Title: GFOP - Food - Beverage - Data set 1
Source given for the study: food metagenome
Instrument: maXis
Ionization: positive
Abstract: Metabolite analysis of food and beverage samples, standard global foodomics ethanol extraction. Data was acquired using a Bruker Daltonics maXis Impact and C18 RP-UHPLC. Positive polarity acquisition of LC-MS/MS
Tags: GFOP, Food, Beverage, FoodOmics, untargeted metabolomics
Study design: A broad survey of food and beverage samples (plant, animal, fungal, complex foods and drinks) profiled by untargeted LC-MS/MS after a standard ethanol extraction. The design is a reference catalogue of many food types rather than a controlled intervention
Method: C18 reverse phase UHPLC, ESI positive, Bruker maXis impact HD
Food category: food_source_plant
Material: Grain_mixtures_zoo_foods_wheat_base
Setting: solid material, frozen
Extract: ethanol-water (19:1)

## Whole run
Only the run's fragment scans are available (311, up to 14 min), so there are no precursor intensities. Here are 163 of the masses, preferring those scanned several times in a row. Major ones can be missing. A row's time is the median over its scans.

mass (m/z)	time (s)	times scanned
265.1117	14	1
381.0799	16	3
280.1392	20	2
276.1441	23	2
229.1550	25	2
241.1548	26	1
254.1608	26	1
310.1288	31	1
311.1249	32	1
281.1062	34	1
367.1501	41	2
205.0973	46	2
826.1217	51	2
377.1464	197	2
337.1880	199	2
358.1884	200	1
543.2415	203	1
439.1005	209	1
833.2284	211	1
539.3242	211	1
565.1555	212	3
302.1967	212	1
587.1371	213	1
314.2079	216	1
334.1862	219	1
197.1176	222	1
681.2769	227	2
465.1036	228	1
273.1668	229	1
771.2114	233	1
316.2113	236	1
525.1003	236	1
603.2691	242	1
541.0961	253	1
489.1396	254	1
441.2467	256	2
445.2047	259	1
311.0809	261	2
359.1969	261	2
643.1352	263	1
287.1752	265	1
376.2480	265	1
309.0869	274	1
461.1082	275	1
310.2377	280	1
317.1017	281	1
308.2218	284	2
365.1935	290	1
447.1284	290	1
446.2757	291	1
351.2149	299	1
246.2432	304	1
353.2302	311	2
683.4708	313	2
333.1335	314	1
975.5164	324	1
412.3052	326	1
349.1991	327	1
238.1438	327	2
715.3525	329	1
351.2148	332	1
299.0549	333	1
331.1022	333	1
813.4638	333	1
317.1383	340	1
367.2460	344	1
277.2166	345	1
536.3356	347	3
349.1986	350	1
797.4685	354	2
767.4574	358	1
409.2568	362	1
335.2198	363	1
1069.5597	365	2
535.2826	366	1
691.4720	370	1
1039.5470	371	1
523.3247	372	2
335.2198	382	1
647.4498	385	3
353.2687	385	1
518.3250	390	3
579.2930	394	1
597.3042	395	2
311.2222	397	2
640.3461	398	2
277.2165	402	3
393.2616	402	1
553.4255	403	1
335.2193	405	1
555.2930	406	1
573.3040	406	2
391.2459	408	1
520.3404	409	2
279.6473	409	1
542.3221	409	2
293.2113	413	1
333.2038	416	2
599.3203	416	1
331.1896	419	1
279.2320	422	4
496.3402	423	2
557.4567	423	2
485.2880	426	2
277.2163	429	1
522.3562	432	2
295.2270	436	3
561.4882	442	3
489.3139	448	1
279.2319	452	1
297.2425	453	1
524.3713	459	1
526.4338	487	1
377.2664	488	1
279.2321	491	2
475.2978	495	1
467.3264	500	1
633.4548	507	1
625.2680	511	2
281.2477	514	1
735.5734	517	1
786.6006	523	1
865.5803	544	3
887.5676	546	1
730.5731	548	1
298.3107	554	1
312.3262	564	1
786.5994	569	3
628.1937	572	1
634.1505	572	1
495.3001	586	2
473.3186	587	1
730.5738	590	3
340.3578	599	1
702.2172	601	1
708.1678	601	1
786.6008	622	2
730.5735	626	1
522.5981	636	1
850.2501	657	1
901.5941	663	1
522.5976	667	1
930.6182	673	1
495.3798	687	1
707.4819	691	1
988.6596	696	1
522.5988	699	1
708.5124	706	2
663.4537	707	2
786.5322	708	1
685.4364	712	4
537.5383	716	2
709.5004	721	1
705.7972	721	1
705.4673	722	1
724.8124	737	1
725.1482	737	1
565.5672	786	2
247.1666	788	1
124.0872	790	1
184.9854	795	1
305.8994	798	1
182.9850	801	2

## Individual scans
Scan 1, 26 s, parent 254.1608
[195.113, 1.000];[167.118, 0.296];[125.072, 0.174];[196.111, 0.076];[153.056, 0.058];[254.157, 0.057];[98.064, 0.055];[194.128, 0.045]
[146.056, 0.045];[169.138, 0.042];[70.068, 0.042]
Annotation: Tentatively Verpacamide A, NC(N)=NCCCC1NC(=O)C2CCCN2C1=O or a related isomer (C11H19N5O2, [M+H]+). This scan alone may not settle the call.
Peak assignments:
  167.118 C9H15N2O+
  195.113 C10H15N2O2+

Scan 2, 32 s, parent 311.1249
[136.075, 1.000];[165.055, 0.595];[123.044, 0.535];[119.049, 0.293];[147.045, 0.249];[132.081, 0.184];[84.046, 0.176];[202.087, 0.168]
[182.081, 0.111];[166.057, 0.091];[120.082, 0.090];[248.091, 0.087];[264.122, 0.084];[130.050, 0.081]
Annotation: [M+H]+ of C14H18N2O6, probably Glutamyltyrosine, NC(CCC(=O)NC(Cc1ccc(O)cc1)C(=O)O)C(=O)O.
Peak assignments:
  84.046 C4H6NO+
  119.049 C8H7O+
  123.044 C7H7O2+
  130.050 C5H8NO3+ from *C(=O)CCC(N)C(=O)O
  132.081 C9H10N+
  136.075 C8H10NO+ tyrosine immonium
  147.045 C9H7O2+
  165.055 C9H9O3+ from *C(Cc1ccc(O)cc1)C(=O)O
  182.081 C9H12NO3+ from *NC(Cc1ccc(O)cc1)C(=O)O
  202.087 C12H12NO2+
Chance of each structure for C14H18N2O6 [M+H]+:
  Glutamyltyrosine, NC(CCC(=O)NC(Cc1ccc(O)cc1)C(=O)O)C(=O)O, p=0.86
  something else, p=0.14

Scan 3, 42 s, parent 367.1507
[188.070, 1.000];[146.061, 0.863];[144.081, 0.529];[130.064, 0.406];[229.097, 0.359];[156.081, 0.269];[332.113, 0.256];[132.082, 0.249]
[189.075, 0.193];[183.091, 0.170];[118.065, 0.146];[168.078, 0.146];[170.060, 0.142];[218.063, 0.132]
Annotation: [M+H]+ of C17H22N2O7, probably 1-beta-D-Glucopyranosyl-L-tryptophan, NC(Cc1cn(C2OC(CO)C(O)C(O)C2O)c2ccccc12)C(=O)O.
Peak assignments:
  118.065 C8H8N+
  132.082 C9H10N+
  144.081 C10H10N+
  146.061 C9H8NO+
  156.081 C11H10N+
  168.078 C9H12O3+•
  170.060 C11H8NO+
  183.091 C12H11N2+
  229.097 C13H13N2O2+
  332.113 C17H18NO6+
Chance of each structure for C17H22N2O7 [M+H]+:
  1-beta-D-Glucopyranosyl-L-tryptophan, NC(Cc1cn(C2OC(CO)C(O)C(O)C2O)c2ccccc12)C(=O)O, p=0.71
  Tryptophan 2-C-mannoside, NC(Cc1c(C2OC(CO)C(O)C(O)C2O)[nH]c2ccccc12)C(=O)O, p=0.09
  something else, p=0.20

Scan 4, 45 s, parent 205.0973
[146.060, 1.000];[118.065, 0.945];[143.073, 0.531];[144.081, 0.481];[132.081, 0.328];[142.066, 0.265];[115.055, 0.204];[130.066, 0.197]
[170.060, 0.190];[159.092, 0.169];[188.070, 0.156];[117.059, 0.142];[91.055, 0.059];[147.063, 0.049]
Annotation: Tryptophan, C11H12N2O2, [M+H]+, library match (level 2). SMILES NC(Cc1c[nH]c2ccccc12)C(=O)O Stereochemistry is not determined.
Peak assignments:
  91.055 C7H7+
  115.055 C9H7+
  118.065 C8H8N+ from *c1c[nH]c2ccccc12
  130.066 C9H8N+ indolylmethyl (quinolinium)
  132.081 C9H10N+ from *Cc1c[nH]c2ccccc12
  142.066 C10H8N+
  143.073 C10H9N+•
  144.081 C10H10N+
  146.060 C9H8NO+
  159.092 C10H11N2+ tryptophan immonium
  170.060 C11H8NO+
  188.070 C11H10NO2+

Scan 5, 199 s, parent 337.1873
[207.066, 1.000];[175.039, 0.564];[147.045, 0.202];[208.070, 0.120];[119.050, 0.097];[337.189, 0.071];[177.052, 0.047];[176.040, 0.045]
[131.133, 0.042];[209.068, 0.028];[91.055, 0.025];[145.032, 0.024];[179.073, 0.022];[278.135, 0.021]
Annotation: Tentatively Sinapoylagmatine, COc1cc(C=CC(=O)NCCCCN=C(N)N)cc(OC)c1O (C16H24N4O4, [M+H]+).
Peak assignments:
  119.050 C8H7O+
  147.045 C9H7O2+
  175.039 C10H7O3+
  207.066 C11H11O4+
  337.189 C16H25N4O4+ precursor
Chance of each structure for C16H24N4O4 [M+H]+:
  Sinapoylagmatine, COc1cc(C=CC(=O)NCCCCN=C(N)N)cc(OC)c1O, p=0.66
  something else, p=0.34

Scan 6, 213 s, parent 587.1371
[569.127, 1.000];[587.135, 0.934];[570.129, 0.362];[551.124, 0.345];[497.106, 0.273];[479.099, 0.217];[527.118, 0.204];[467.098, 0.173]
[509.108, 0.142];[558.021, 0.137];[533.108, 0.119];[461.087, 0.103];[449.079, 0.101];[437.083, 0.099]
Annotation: Tentatively Schaftoside, O=c1cc(-c2ccc(O)cc2)oc2c(C3OCC(O)C(O)C3O)c(O)c(C3OC(CO)C(O)C(O)C3O)c(O)c12 (C26H28O14, [M+Na]+).
Peak assignments:
  461.087 C25H17O9+
  467.098 C24H19O10+
  479.099 C25H19O10+
  497.106 C23H22NaO11+
  509.108 C26H21O11+
  569.127 C26H26NaO13+
  587.135 C26H28NaO14+ precursor
Chance of each structure for C26H28O14 [M+Na]+:
  Schaftoside, O=c1cc(-c2ccc(O)cc2)oc2c(C3OCC(O)C(O)C3O)c(O)c(C3OC(CO)C(O)C(O)C3O)c(O)c12, p=0.60
  Isoschaftoside, O=c1cc(-c2ccc(O)cc2)oc2c(C3OC(CO)C(O)C(O)C3O)c(O)c(C3OCC(O)C(O)C3O)c(O)c12, p=0.11
  COc1ccc(-c2cc(=O)c3c(O)c(C4OCC(O)C(O)C4O)c(O)c(C4OCC(O)C(O)C4O)c3o2)cc1O, p=0.03
  something else, p=0.26

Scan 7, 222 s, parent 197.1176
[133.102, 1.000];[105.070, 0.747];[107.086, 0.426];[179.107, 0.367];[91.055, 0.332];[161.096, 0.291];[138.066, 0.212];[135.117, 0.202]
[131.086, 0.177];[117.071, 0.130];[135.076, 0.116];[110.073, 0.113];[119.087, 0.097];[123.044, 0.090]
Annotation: Tentative: Loliolide (C11H16O3, [M+H]+), CC1(C)CC(O)CC2(C)OC(=O)C=C12, or a close isomer.
Peak assignments:
  91.055 C7H7+
  105.070 C8H9+
  107.086 C8H11+
  119.087 C9H11+
  123.044 C7H7O2+
  131.086 C10H11+
  133.102 C10H13+
  135.117 C10H15+
  161.096 C11H13O+
  179.107 C11H15O2+

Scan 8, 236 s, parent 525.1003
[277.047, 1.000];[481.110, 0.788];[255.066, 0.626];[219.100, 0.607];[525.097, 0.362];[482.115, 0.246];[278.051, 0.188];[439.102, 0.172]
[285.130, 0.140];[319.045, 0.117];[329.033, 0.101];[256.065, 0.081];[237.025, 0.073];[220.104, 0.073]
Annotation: Likely Malonyldaidzin, O=C(O)CC(=O)OCC1OC(Oc2ccc3c(=O)c(-c4ccc(O)cc4)coc3c2)C(O)C(O)C1O or a close isomer (C24H22O12, [M+Na]+).
Peak assignments:
  237.025 C7H9O9+
  255.066 C15H11O4+
  277.047 C15H10NaO4+
  319.045 C15H11O8+
  439.102 C21H20NaO9+
  481.110 C23H22NaO10+
  525.097 C24H22NaO12+ precursor
Chance of each structure for C24H22O12 [M+Na]+:
  Malonyldaidzin, O=C(O)CC(=O)OCC1OC(Oc2ccc3c(=O)c(-c4ccc(O)cc4)coc3c2)C(O)C(O)C1O, p=0.21
  O=C(O)CC(=O)OCC1OC(Oc2cc(O)c3c(=O)c(-c4ccccc4)coc3c2)C(O)C(O)C1O, p=0.13
  something else, p=0.66

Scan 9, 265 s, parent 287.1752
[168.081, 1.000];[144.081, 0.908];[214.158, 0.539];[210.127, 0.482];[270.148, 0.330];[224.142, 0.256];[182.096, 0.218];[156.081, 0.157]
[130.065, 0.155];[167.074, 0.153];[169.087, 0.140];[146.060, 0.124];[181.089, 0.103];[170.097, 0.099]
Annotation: Tentatively CCCCCC1NC(C(=O)O)Cc2c1[nH]c1ccccc21 or a related isomer (C17H22N2O2, [M+H]+).
Peak assignments:
  130.065 C9H8N+
  144.081 C10H10N+
  146.060 C9H8NO+
  156.081 C11H10N+
  167.074 C12H9N+•
  168.081 C12H10N+
  170.097 C12H12N+
  181.089 C13H11N+•
  210.127 C15H16N+
Chance of each structure for C17H22N2O2 [M+H]+:
  CCCCCC1NC(C(=O)O)Cc2c1[nH]c1ccccc21, p=0.39
  something else, p=0.61

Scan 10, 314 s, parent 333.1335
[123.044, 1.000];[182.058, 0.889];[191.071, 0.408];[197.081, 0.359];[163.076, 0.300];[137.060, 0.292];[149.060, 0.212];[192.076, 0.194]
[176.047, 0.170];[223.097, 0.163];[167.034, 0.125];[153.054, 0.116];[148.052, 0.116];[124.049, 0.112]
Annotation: Tentatively COc1cc(C2COc3cc(O)ccc3C2)c(O)c(OC)c1OC or a related isomer (C18H20O6, [M+H]+).
Peak assignments:
  123.044 C7H7O2+
  137.060 C8H9O2+
  148.052 C9H8O2+•
  149.060 C9H9O2+
  163.076 C10H11O2+
  167.034 C8H7O4+
  176.047 C10H8O3+•
  182.058 C9H10O4+•
  191.071 C11H11O3+
  197.081 C10H13O4+
  223.097 C12H15O4+
Chance of each structure for C18H20O6 [M+H]+:
  COc1cc(C2COc3cc(O)ccc3C2)c(O)c(OC)c1OC, p=0.10
  5'-Hydroxy-3'-methoxysativan, COc1c(O)cc(C2COc3cc(O)ccc3C2)c(OC)c1OC, p=0.08
  Lonchocarpan, COc1cc(O)c(OC)c(OC)c1C1COc2cc(O)ccc2C1, p=0.08
  COc1cc(O)c(C2COc3cc(O)ccc3C2)c(OC)c1OC (in silico), p=0.03
  something else, p=0.71

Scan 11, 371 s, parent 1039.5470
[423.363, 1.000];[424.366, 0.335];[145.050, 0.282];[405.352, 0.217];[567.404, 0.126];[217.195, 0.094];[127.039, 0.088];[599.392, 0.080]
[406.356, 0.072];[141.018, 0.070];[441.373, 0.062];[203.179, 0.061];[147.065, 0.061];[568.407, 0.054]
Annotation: Likely 3-Rha(1-2)Ara(1-2)GluA-22-DDMP Soyasaponenol B (NMR), CC1=C(O)C(=O)CC(OC2CC(C)(C)CC3C4=CCC5C6(C)CCC(OC7OC(C(=O)O)C(O)C(O)C7OC7OCC(O)C(O)C7OC7OC(C)C(O)C(O)C7O)C(C)(CO)C6CCC5(C)C4(C)CCC23C)O1 or a close isomer (C53H82O20, [M+H]+).
Peak assignments:
  127.039 C6H7O3+
  141.018 C6H5O4+
  145.050 C6H9O4+
  147.065 C6H11O4+
  203.179 C15H23+
  217.195 C16H25+
  405.352 C30H45+
  423.363 C30H47O+
  441.373 C30H49O2+

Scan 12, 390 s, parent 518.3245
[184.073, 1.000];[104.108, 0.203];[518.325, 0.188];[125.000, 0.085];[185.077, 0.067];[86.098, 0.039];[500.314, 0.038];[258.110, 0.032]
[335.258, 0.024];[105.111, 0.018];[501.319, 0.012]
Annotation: lysophosphatidylcholine; LPC 18:3; C26H48NO7P; [M+H]+. The chain is known only by its carbons and double bonds.
Peak assignments:
  104.108 C5H14NO+
  125.000 C2H6O4P+
  184.073 C5H15NO4P+
  518.325 C26H49NO7P+ precursor

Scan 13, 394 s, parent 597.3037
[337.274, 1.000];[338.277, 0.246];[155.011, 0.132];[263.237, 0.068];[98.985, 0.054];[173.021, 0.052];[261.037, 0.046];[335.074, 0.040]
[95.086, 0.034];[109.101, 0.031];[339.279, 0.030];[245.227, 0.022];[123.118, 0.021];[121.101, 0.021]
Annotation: A weak lead: LPI 18:2, C27H49O12P, [M+H]+.
Peak assignments:
  98.985 H4O4P+
  155.011 C3H8O5P+
  173.021 C3H10O6P+
  261.037 C6H14O9P+
  263.237 C18H31O+
  335.074 C9H20O11P+
  337.274 C21H37O3+

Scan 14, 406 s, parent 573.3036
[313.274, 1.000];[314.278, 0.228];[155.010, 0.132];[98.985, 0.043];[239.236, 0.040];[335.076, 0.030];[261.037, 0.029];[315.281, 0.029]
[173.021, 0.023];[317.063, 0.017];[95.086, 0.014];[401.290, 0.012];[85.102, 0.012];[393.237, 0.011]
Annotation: Probably LPI 16:0, C25H49O12P, as [M+H]+.
Peak assignments:
  98.985 H4O4P+
  155.010 C3H8O5P+
  313.274 C19H37O3+

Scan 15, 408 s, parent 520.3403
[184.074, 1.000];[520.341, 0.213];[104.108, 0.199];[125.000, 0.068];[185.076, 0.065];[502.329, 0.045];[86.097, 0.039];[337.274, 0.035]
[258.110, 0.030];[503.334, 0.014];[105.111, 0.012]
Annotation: [M+H]+ of LPC 18:2, C26H50NO7P (rule-based lipid annotation). The chain is known only by its carbons and double bonds.
Peak assignments:
  104.108 C5H14NO+
  125.000 C2H6O4P+
  184.074 C5H15NO4P+
  502.329 C26H49NO6P+
  520.341 C26H51NO7P+ precursor

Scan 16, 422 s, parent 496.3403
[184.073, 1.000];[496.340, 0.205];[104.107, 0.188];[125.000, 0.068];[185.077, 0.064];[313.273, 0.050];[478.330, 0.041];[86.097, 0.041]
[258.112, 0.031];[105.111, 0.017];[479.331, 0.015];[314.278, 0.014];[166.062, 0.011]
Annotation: [M+H]+ of LPC 16:0, C24H50NO7P (rule-based lipid annotation). The spectrum gives chain length, not branching or attachment site.
Peak assignments:
  86.097 C5H12N+
  104.107 C5H14NO+
  125.000 C2H6O4P+
  184.073 C5H15NO4P+
  478.330 C24H49NO6P+
  496.340 C24H51NO7P+ precursor

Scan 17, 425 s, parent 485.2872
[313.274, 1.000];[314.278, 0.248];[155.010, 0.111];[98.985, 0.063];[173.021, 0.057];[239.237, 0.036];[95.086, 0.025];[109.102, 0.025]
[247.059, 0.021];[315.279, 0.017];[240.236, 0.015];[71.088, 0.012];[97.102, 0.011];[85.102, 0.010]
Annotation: C22H45O9P, seen as [M+H]+: LPG 16:0. The spectrum gives chain length, not branching or attachment site.
Peak assignments:
  109.102 C8H13+
  155.010 C3H8O5P+
  173.021 C3H10O6P+
  239.237 C16H31O+
  247.059 C6H16O8P+
  313.274 C19H37O3+

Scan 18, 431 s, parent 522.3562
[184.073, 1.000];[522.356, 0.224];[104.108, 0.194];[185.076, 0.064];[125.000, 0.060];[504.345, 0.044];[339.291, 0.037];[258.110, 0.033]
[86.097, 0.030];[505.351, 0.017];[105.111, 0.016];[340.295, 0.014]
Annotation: [M+H]+ of LPC 18:1, C26H52NO7P (rule-based lipid annotation). Double-bond position and branching are not determined.
Peak assignments:
  104.108 C5H14NO+
  125.000 C2H6O4P+
  184.073 C5H15NO4P+
  504.345 C26H51NO6P+
  522.356 C26H53NO7P+ precursor

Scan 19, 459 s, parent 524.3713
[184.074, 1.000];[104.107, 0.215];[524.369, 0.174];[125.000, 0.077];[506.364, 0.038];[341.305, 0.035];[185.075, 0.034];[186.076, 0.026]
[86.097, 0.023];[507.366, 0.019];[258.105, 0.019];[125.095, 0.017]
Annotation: lysophosphatidylcholine; LPC 18:0; C26H54NO7P; [M+H]+.
Peak assignments:
  104.107 C5H14NO+
  125.000 C2H6O4P+
  184.074 C5H15NO4P+
  524.369 C26H55NO7P+ precursor

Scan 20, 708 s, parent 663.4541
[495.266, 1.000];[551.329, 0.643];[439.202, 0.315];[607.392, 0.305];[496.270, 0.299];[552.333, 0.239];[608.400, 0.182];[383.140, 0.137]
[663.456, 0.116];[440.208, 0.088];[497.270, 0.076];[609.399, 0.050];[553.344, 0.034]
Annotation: Tris(2,4-di-tert-butylphenyl)phosphate, C42H63O4P, [M+H]+, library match (level 2). SMILES CC(C)(C)c1ccc(OP(=O)(Oc2ccc(C(C)(C)C)cc2C(C)(C)C)Oc2ccc(C(C)(C)C)cc2C(C)(C)C)c(C(C)(C)C)c1 Stereochemistry is not determined.
Peak assignments:
  495.266 C30H40O4P+
  551.329 C34H48O4P+
  607.392 C38H56O4P+
  608.400 C38H57O4P+•
  663.456 C42H64O4P+ precursor

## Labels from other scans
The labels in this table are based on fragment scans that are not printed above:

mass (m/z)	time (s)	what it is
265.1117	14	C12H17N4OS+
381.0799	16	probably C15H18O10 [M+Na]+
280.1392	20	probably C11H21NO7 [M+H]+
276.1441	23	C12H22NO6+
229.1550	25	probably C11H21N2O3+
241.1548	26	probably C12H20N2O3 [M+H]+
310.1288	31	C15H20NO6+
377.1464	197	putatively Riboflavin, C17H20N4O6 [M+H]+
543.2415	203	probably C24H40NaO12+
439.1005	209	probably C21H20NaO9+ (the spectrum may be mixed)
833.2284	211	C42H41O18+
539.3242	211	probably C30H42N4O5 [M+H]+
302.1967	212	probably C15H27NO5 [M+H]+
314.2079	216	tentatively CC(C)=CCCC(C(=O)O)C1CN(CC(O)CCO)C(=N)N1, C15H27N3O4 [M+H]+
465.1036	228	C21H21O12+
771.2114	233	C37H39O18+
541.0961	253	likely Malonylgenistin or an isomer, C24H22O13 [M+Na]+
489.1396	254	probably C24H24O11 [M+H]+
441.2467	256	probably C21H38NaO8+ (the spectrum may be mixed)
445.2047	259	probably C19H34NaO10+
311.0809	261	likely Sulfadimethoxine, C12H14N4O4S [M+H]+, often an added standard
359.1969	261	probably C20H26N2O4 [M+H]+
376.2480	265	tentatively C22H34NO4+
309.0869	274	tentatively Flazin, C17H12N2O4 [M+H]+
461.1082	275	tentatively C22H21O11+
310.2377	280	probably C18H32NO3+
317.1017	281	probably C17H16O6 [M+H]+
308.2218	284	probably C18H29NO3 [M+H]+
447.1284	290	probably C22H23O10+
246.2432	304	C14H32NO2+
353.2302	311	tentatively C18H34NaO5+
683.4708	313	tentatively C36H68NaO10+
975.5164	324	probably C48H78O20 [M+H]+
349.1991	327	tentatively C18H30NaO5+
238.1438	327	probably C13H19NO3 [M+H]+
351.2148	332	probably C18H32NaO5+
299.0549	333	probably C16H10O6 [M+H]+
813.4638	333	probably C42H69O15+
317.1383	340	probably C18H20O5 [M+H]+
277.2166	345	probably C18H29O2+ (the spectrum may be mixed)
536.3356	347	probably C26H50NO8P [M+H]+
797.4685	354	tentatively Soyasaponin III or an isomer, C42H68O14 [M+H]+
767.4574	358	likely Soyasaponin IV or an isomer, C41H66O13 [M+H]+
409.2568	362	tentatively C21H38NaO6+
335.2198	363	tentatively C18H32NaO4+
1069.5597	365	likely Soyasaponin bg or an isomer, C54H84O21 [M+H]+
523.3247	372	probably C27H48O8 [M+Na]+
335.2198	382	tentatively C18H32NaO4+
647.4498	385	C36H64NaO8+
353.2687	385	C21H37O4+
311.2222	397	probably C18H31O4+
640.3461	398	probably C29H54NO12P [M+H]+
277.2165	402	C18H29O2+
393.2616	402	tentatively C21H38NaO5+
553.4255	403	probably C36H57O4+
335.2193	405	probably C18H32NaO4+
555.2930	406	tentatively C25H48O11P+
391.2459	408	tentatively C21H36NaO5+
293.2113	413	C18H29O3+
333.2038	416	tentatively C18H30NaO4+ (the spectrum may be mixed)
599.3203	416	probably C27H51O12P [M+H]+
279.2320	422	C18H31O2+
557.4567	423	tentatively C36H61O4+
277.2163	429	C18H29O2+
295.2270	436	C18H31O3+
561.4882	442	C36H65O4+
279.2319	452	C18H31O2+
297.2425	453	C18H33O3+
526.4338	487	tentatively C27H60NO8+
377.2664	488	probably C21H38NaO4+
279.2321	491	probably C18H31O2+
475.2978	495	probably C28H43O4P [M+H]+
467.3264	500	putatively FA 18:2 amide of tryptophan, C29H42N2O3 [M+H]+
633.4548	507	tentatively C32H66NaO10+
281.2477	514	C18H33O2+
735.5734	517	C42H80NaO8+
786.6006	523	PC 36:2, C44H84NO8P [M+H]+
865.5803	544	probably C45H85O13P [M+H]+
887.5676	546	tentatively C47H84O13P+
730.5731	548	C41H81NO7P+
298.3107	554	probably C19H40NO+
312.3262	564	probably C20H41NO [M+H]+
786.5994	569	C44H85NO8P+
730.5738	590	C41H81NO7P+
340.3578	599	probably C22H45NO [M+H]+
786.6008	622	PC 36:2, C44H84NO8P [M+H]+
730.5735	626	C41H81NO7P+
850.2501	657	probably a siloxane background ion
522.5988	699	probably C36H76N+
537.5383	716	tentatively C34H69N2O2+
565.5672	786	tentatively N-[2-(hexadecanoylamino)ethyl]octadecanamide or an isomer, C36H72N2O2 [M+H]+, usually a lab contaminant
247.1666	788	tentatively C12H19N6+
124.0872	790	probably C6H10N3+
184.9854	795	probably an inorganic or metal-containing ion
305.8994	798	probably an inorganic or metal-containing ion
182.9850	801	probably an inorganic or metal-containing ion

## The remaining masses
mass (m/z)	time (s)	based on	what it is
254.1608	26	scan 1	tentatively Verpacamide A or an isomer, C11H19N5O2 [M+H]+
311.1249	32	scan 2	likely Glutamyltyrosine, C14H18N2O6 [M+H]+
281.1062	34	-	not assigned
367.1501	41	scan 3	likely 1-beta-D-Glucopyranosyl-L-tryptophan, C17H22N2O7 [M+H]+
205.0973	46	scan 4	putatively Tryptophan, C11H12N2O2 [M+H]+
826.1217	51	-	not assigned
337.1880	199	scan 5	tentatively Sinapoylagmatine, C16H24N4O4 [M+H]+
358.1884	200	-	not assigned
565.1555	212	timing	probably [M+H]+ of the molecule that gives 587.1371 (tentatively Schaftoside)
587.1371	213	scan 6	tentatively Schaftoside, C26H28O14 [M+Na]+
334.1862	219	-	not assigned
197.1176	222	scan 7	tentatively Loliolide or an isomer, C11H16O3 [M+H]+
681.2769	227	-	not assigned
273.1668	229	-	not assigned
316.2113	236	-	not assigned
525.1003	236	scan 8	likely Malonyldaidzin or an isomer, C24H22O12 [M+Na]+
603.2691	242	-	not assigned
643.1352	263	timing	probably [2M+Na]+ of the molecule that gives 311.0809 (likely Sulfadimethoxine), often an added standard
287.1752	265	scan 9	tentatively CCCCCC1NC(C(=O)O)Cc2c1[nH]c1ccccc21 or an isomer, C17H22N2O2 [M+H]+
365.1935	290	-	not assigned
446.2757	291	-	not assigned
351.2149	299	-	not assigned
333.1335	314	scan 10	tentatively COc1cc(C2COc3cc(O)ccc3C2)c(O)c(OC)c1OC or an isomer, C18H20O6 [M+H]+
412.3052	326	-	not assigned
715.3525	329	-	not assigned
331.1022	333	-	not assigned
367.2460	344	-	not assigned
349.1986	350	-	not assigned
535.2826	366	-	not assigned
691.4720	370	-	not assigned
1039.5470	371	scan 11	likely 3-Rha(1-2)Ara(1-2)GluA-22-DDMP Soyasaponenol B (NMR) or an isomer, C53H82O20 [M+H]+
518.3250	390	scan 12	LPC 18:3, C26H48NO7P [M+H]+
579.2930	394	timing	probably [M+H-H2O]+ of the molecule that gives 597.3042 (tentatively LPI 18:2)
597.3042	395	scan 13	tentatively LPI 18:2, C27H49O12P [M+H]+
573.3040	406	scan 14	likely LPI 16:0, C25H49O12P [M+H]+
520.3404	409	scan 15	LPC 18:2, C26H50NO7P [M+H]+
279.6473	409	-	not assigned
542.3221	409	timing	probably [M+Na]+ of the molecule that gives 520.3404 (LPC 18:2)
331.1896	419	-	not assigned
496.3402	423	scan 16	LPC 16:0, C24H50NO7P [M+H]+
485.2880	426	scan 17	putatively LPG 16:0, C22H45O9P [M+H]+
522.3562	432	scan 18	LPC 18:1, C26H52NO7P [M+H]+
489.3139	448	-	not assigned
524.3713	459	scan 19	LPC 18:0, C26H54NO7P [M+H]+
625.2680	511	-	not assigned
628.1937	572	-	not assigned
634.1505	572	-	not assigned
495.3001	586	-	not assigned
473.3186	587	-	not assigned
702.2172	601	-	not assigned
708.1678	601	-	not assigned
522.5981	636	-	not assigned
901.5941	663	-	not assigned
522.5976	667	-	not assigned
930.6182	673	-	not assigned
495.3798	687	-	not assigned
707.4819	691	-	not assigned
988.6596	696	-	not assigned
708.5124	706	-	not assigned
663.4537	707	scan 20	putatively Tris(2,4-di-tert-butylphenyl)phosphate, C42H63O4P [M+H]+, usually a lab contaminant
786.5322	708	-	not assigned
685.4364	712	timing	probably [M+Na]+ of the molecule that gives 663.4537 (putatively Tris(2,4-di-tert-butylphenyl)phosphate), usually a lab contaminant
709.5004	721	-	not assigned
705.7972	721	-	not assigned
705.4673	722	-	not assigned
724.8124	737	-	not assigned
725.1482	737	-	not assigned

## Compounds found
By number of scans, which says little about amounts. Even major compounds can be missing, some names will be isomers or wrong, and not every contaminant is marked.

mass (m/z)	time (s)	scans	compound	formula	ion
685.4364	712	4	putatively Tris(2,4-di-tert-butylphenyl)phosphate, usually a lab contaminant	C42H63O4P	probably [M+Na]+
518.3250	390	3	LPC 18:3	C26H48NO7P	[M+H]+
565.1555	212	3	tentatively Schaftoside	C26H28O14	probably [M+H]+
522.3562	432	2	LPC 18:1	C26H52NO7P	[M+H]+
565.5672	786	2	tentatively N-[2-(hexadecanoylamino)ethyl]octadecanamide or an isomer, usually a lab contaminant	C36H72N2O2	[M+H]+
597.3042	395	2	tentatively LPI 18:2	C27H49O12P	[M+H]+
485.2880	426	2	putatively LPG 16:0	C22H45O9P	[M+H]+
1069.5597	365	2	likely Soyasaponin bg or an isomer	C54H84O21	[M+H]+
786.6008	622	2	PC 36:2	C44H84NO8P	[M+H]+
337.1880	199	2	tentatively Sinapoylagmatine	C16H24N4O4	[M+H]+
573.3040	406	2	likely LPI 16:0	C25H49O12P	[M+H]+
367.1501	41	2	likely 1-beta-D-Glucopyranosyl-L-tryptophan	C17H22N2O7	[M+H]+
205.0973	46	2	putatively Tryptophan	C11H12N2O2	[M+H]+
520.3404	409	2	LPC 18:2	C26H50NO7P	[M+H]+
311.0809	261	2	likely Sulfadimethoxine, often an added standard	C12H14N4O4S	[M+H]+
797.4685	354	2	tentatively Soyasaponin III or an isomer	C42H68O14	[M+H]+
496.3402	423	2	LPC 16:0	C24H50NO7P	[M+H]+
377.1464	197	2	putatively Riboflavin	C17H20N4O6	[M+H]+
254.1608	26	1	tentatively Verpacamide A or an isomer	C11H19N5O2	[M+H]+
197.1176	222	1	tentatively Loliolide or an isomer	C11H16O3	[M+H]+
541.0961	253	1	likely Malonylgenistin or an isomer	C24H22O13	[M+Na]+
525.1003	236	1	likely Malonyldaidzin or an isomer	C24H22O12	[M+Na]+
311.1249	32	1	likely Glutamyltyrosine	C14H18N2O6	[M+H]+
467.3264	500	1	putatively FA 18:2 amide of tryptophan	C29H42N2O3	[M+H]+
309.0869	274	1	tentatively Flazin	C17H12N2O4	[M+H]+
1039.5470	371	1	likely 3-Rha(1-2)Ara(1-2)GluA-22-DDMP Soyasaponenol B (NMR) or an isomer	C53H82O20	[M+H]+
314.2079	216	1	tentatively CC(C)=CCCC(C(=O)O)C1CN(CC(O)CCO)C(=N)N1	C15H27N3O4	[M+H]+
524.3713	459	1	LPC 18:0	C26H54NO7P	[M+H]+
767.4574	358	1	likely Soyasaponin IV or an isomer	C41H66O13	[M+H]+
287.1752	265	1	tentatively CCCCCC1NC(C(=O)O)Cc2c1[nH]c1ccccc21 or an isomer	C17H22N2O2	[M+H]+
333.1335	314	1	tentatively COc1cc(C2COc3cc(O)ccc3C2)c(O)c(OC)c1OC or an isomer	C18H20O6	[M+H]+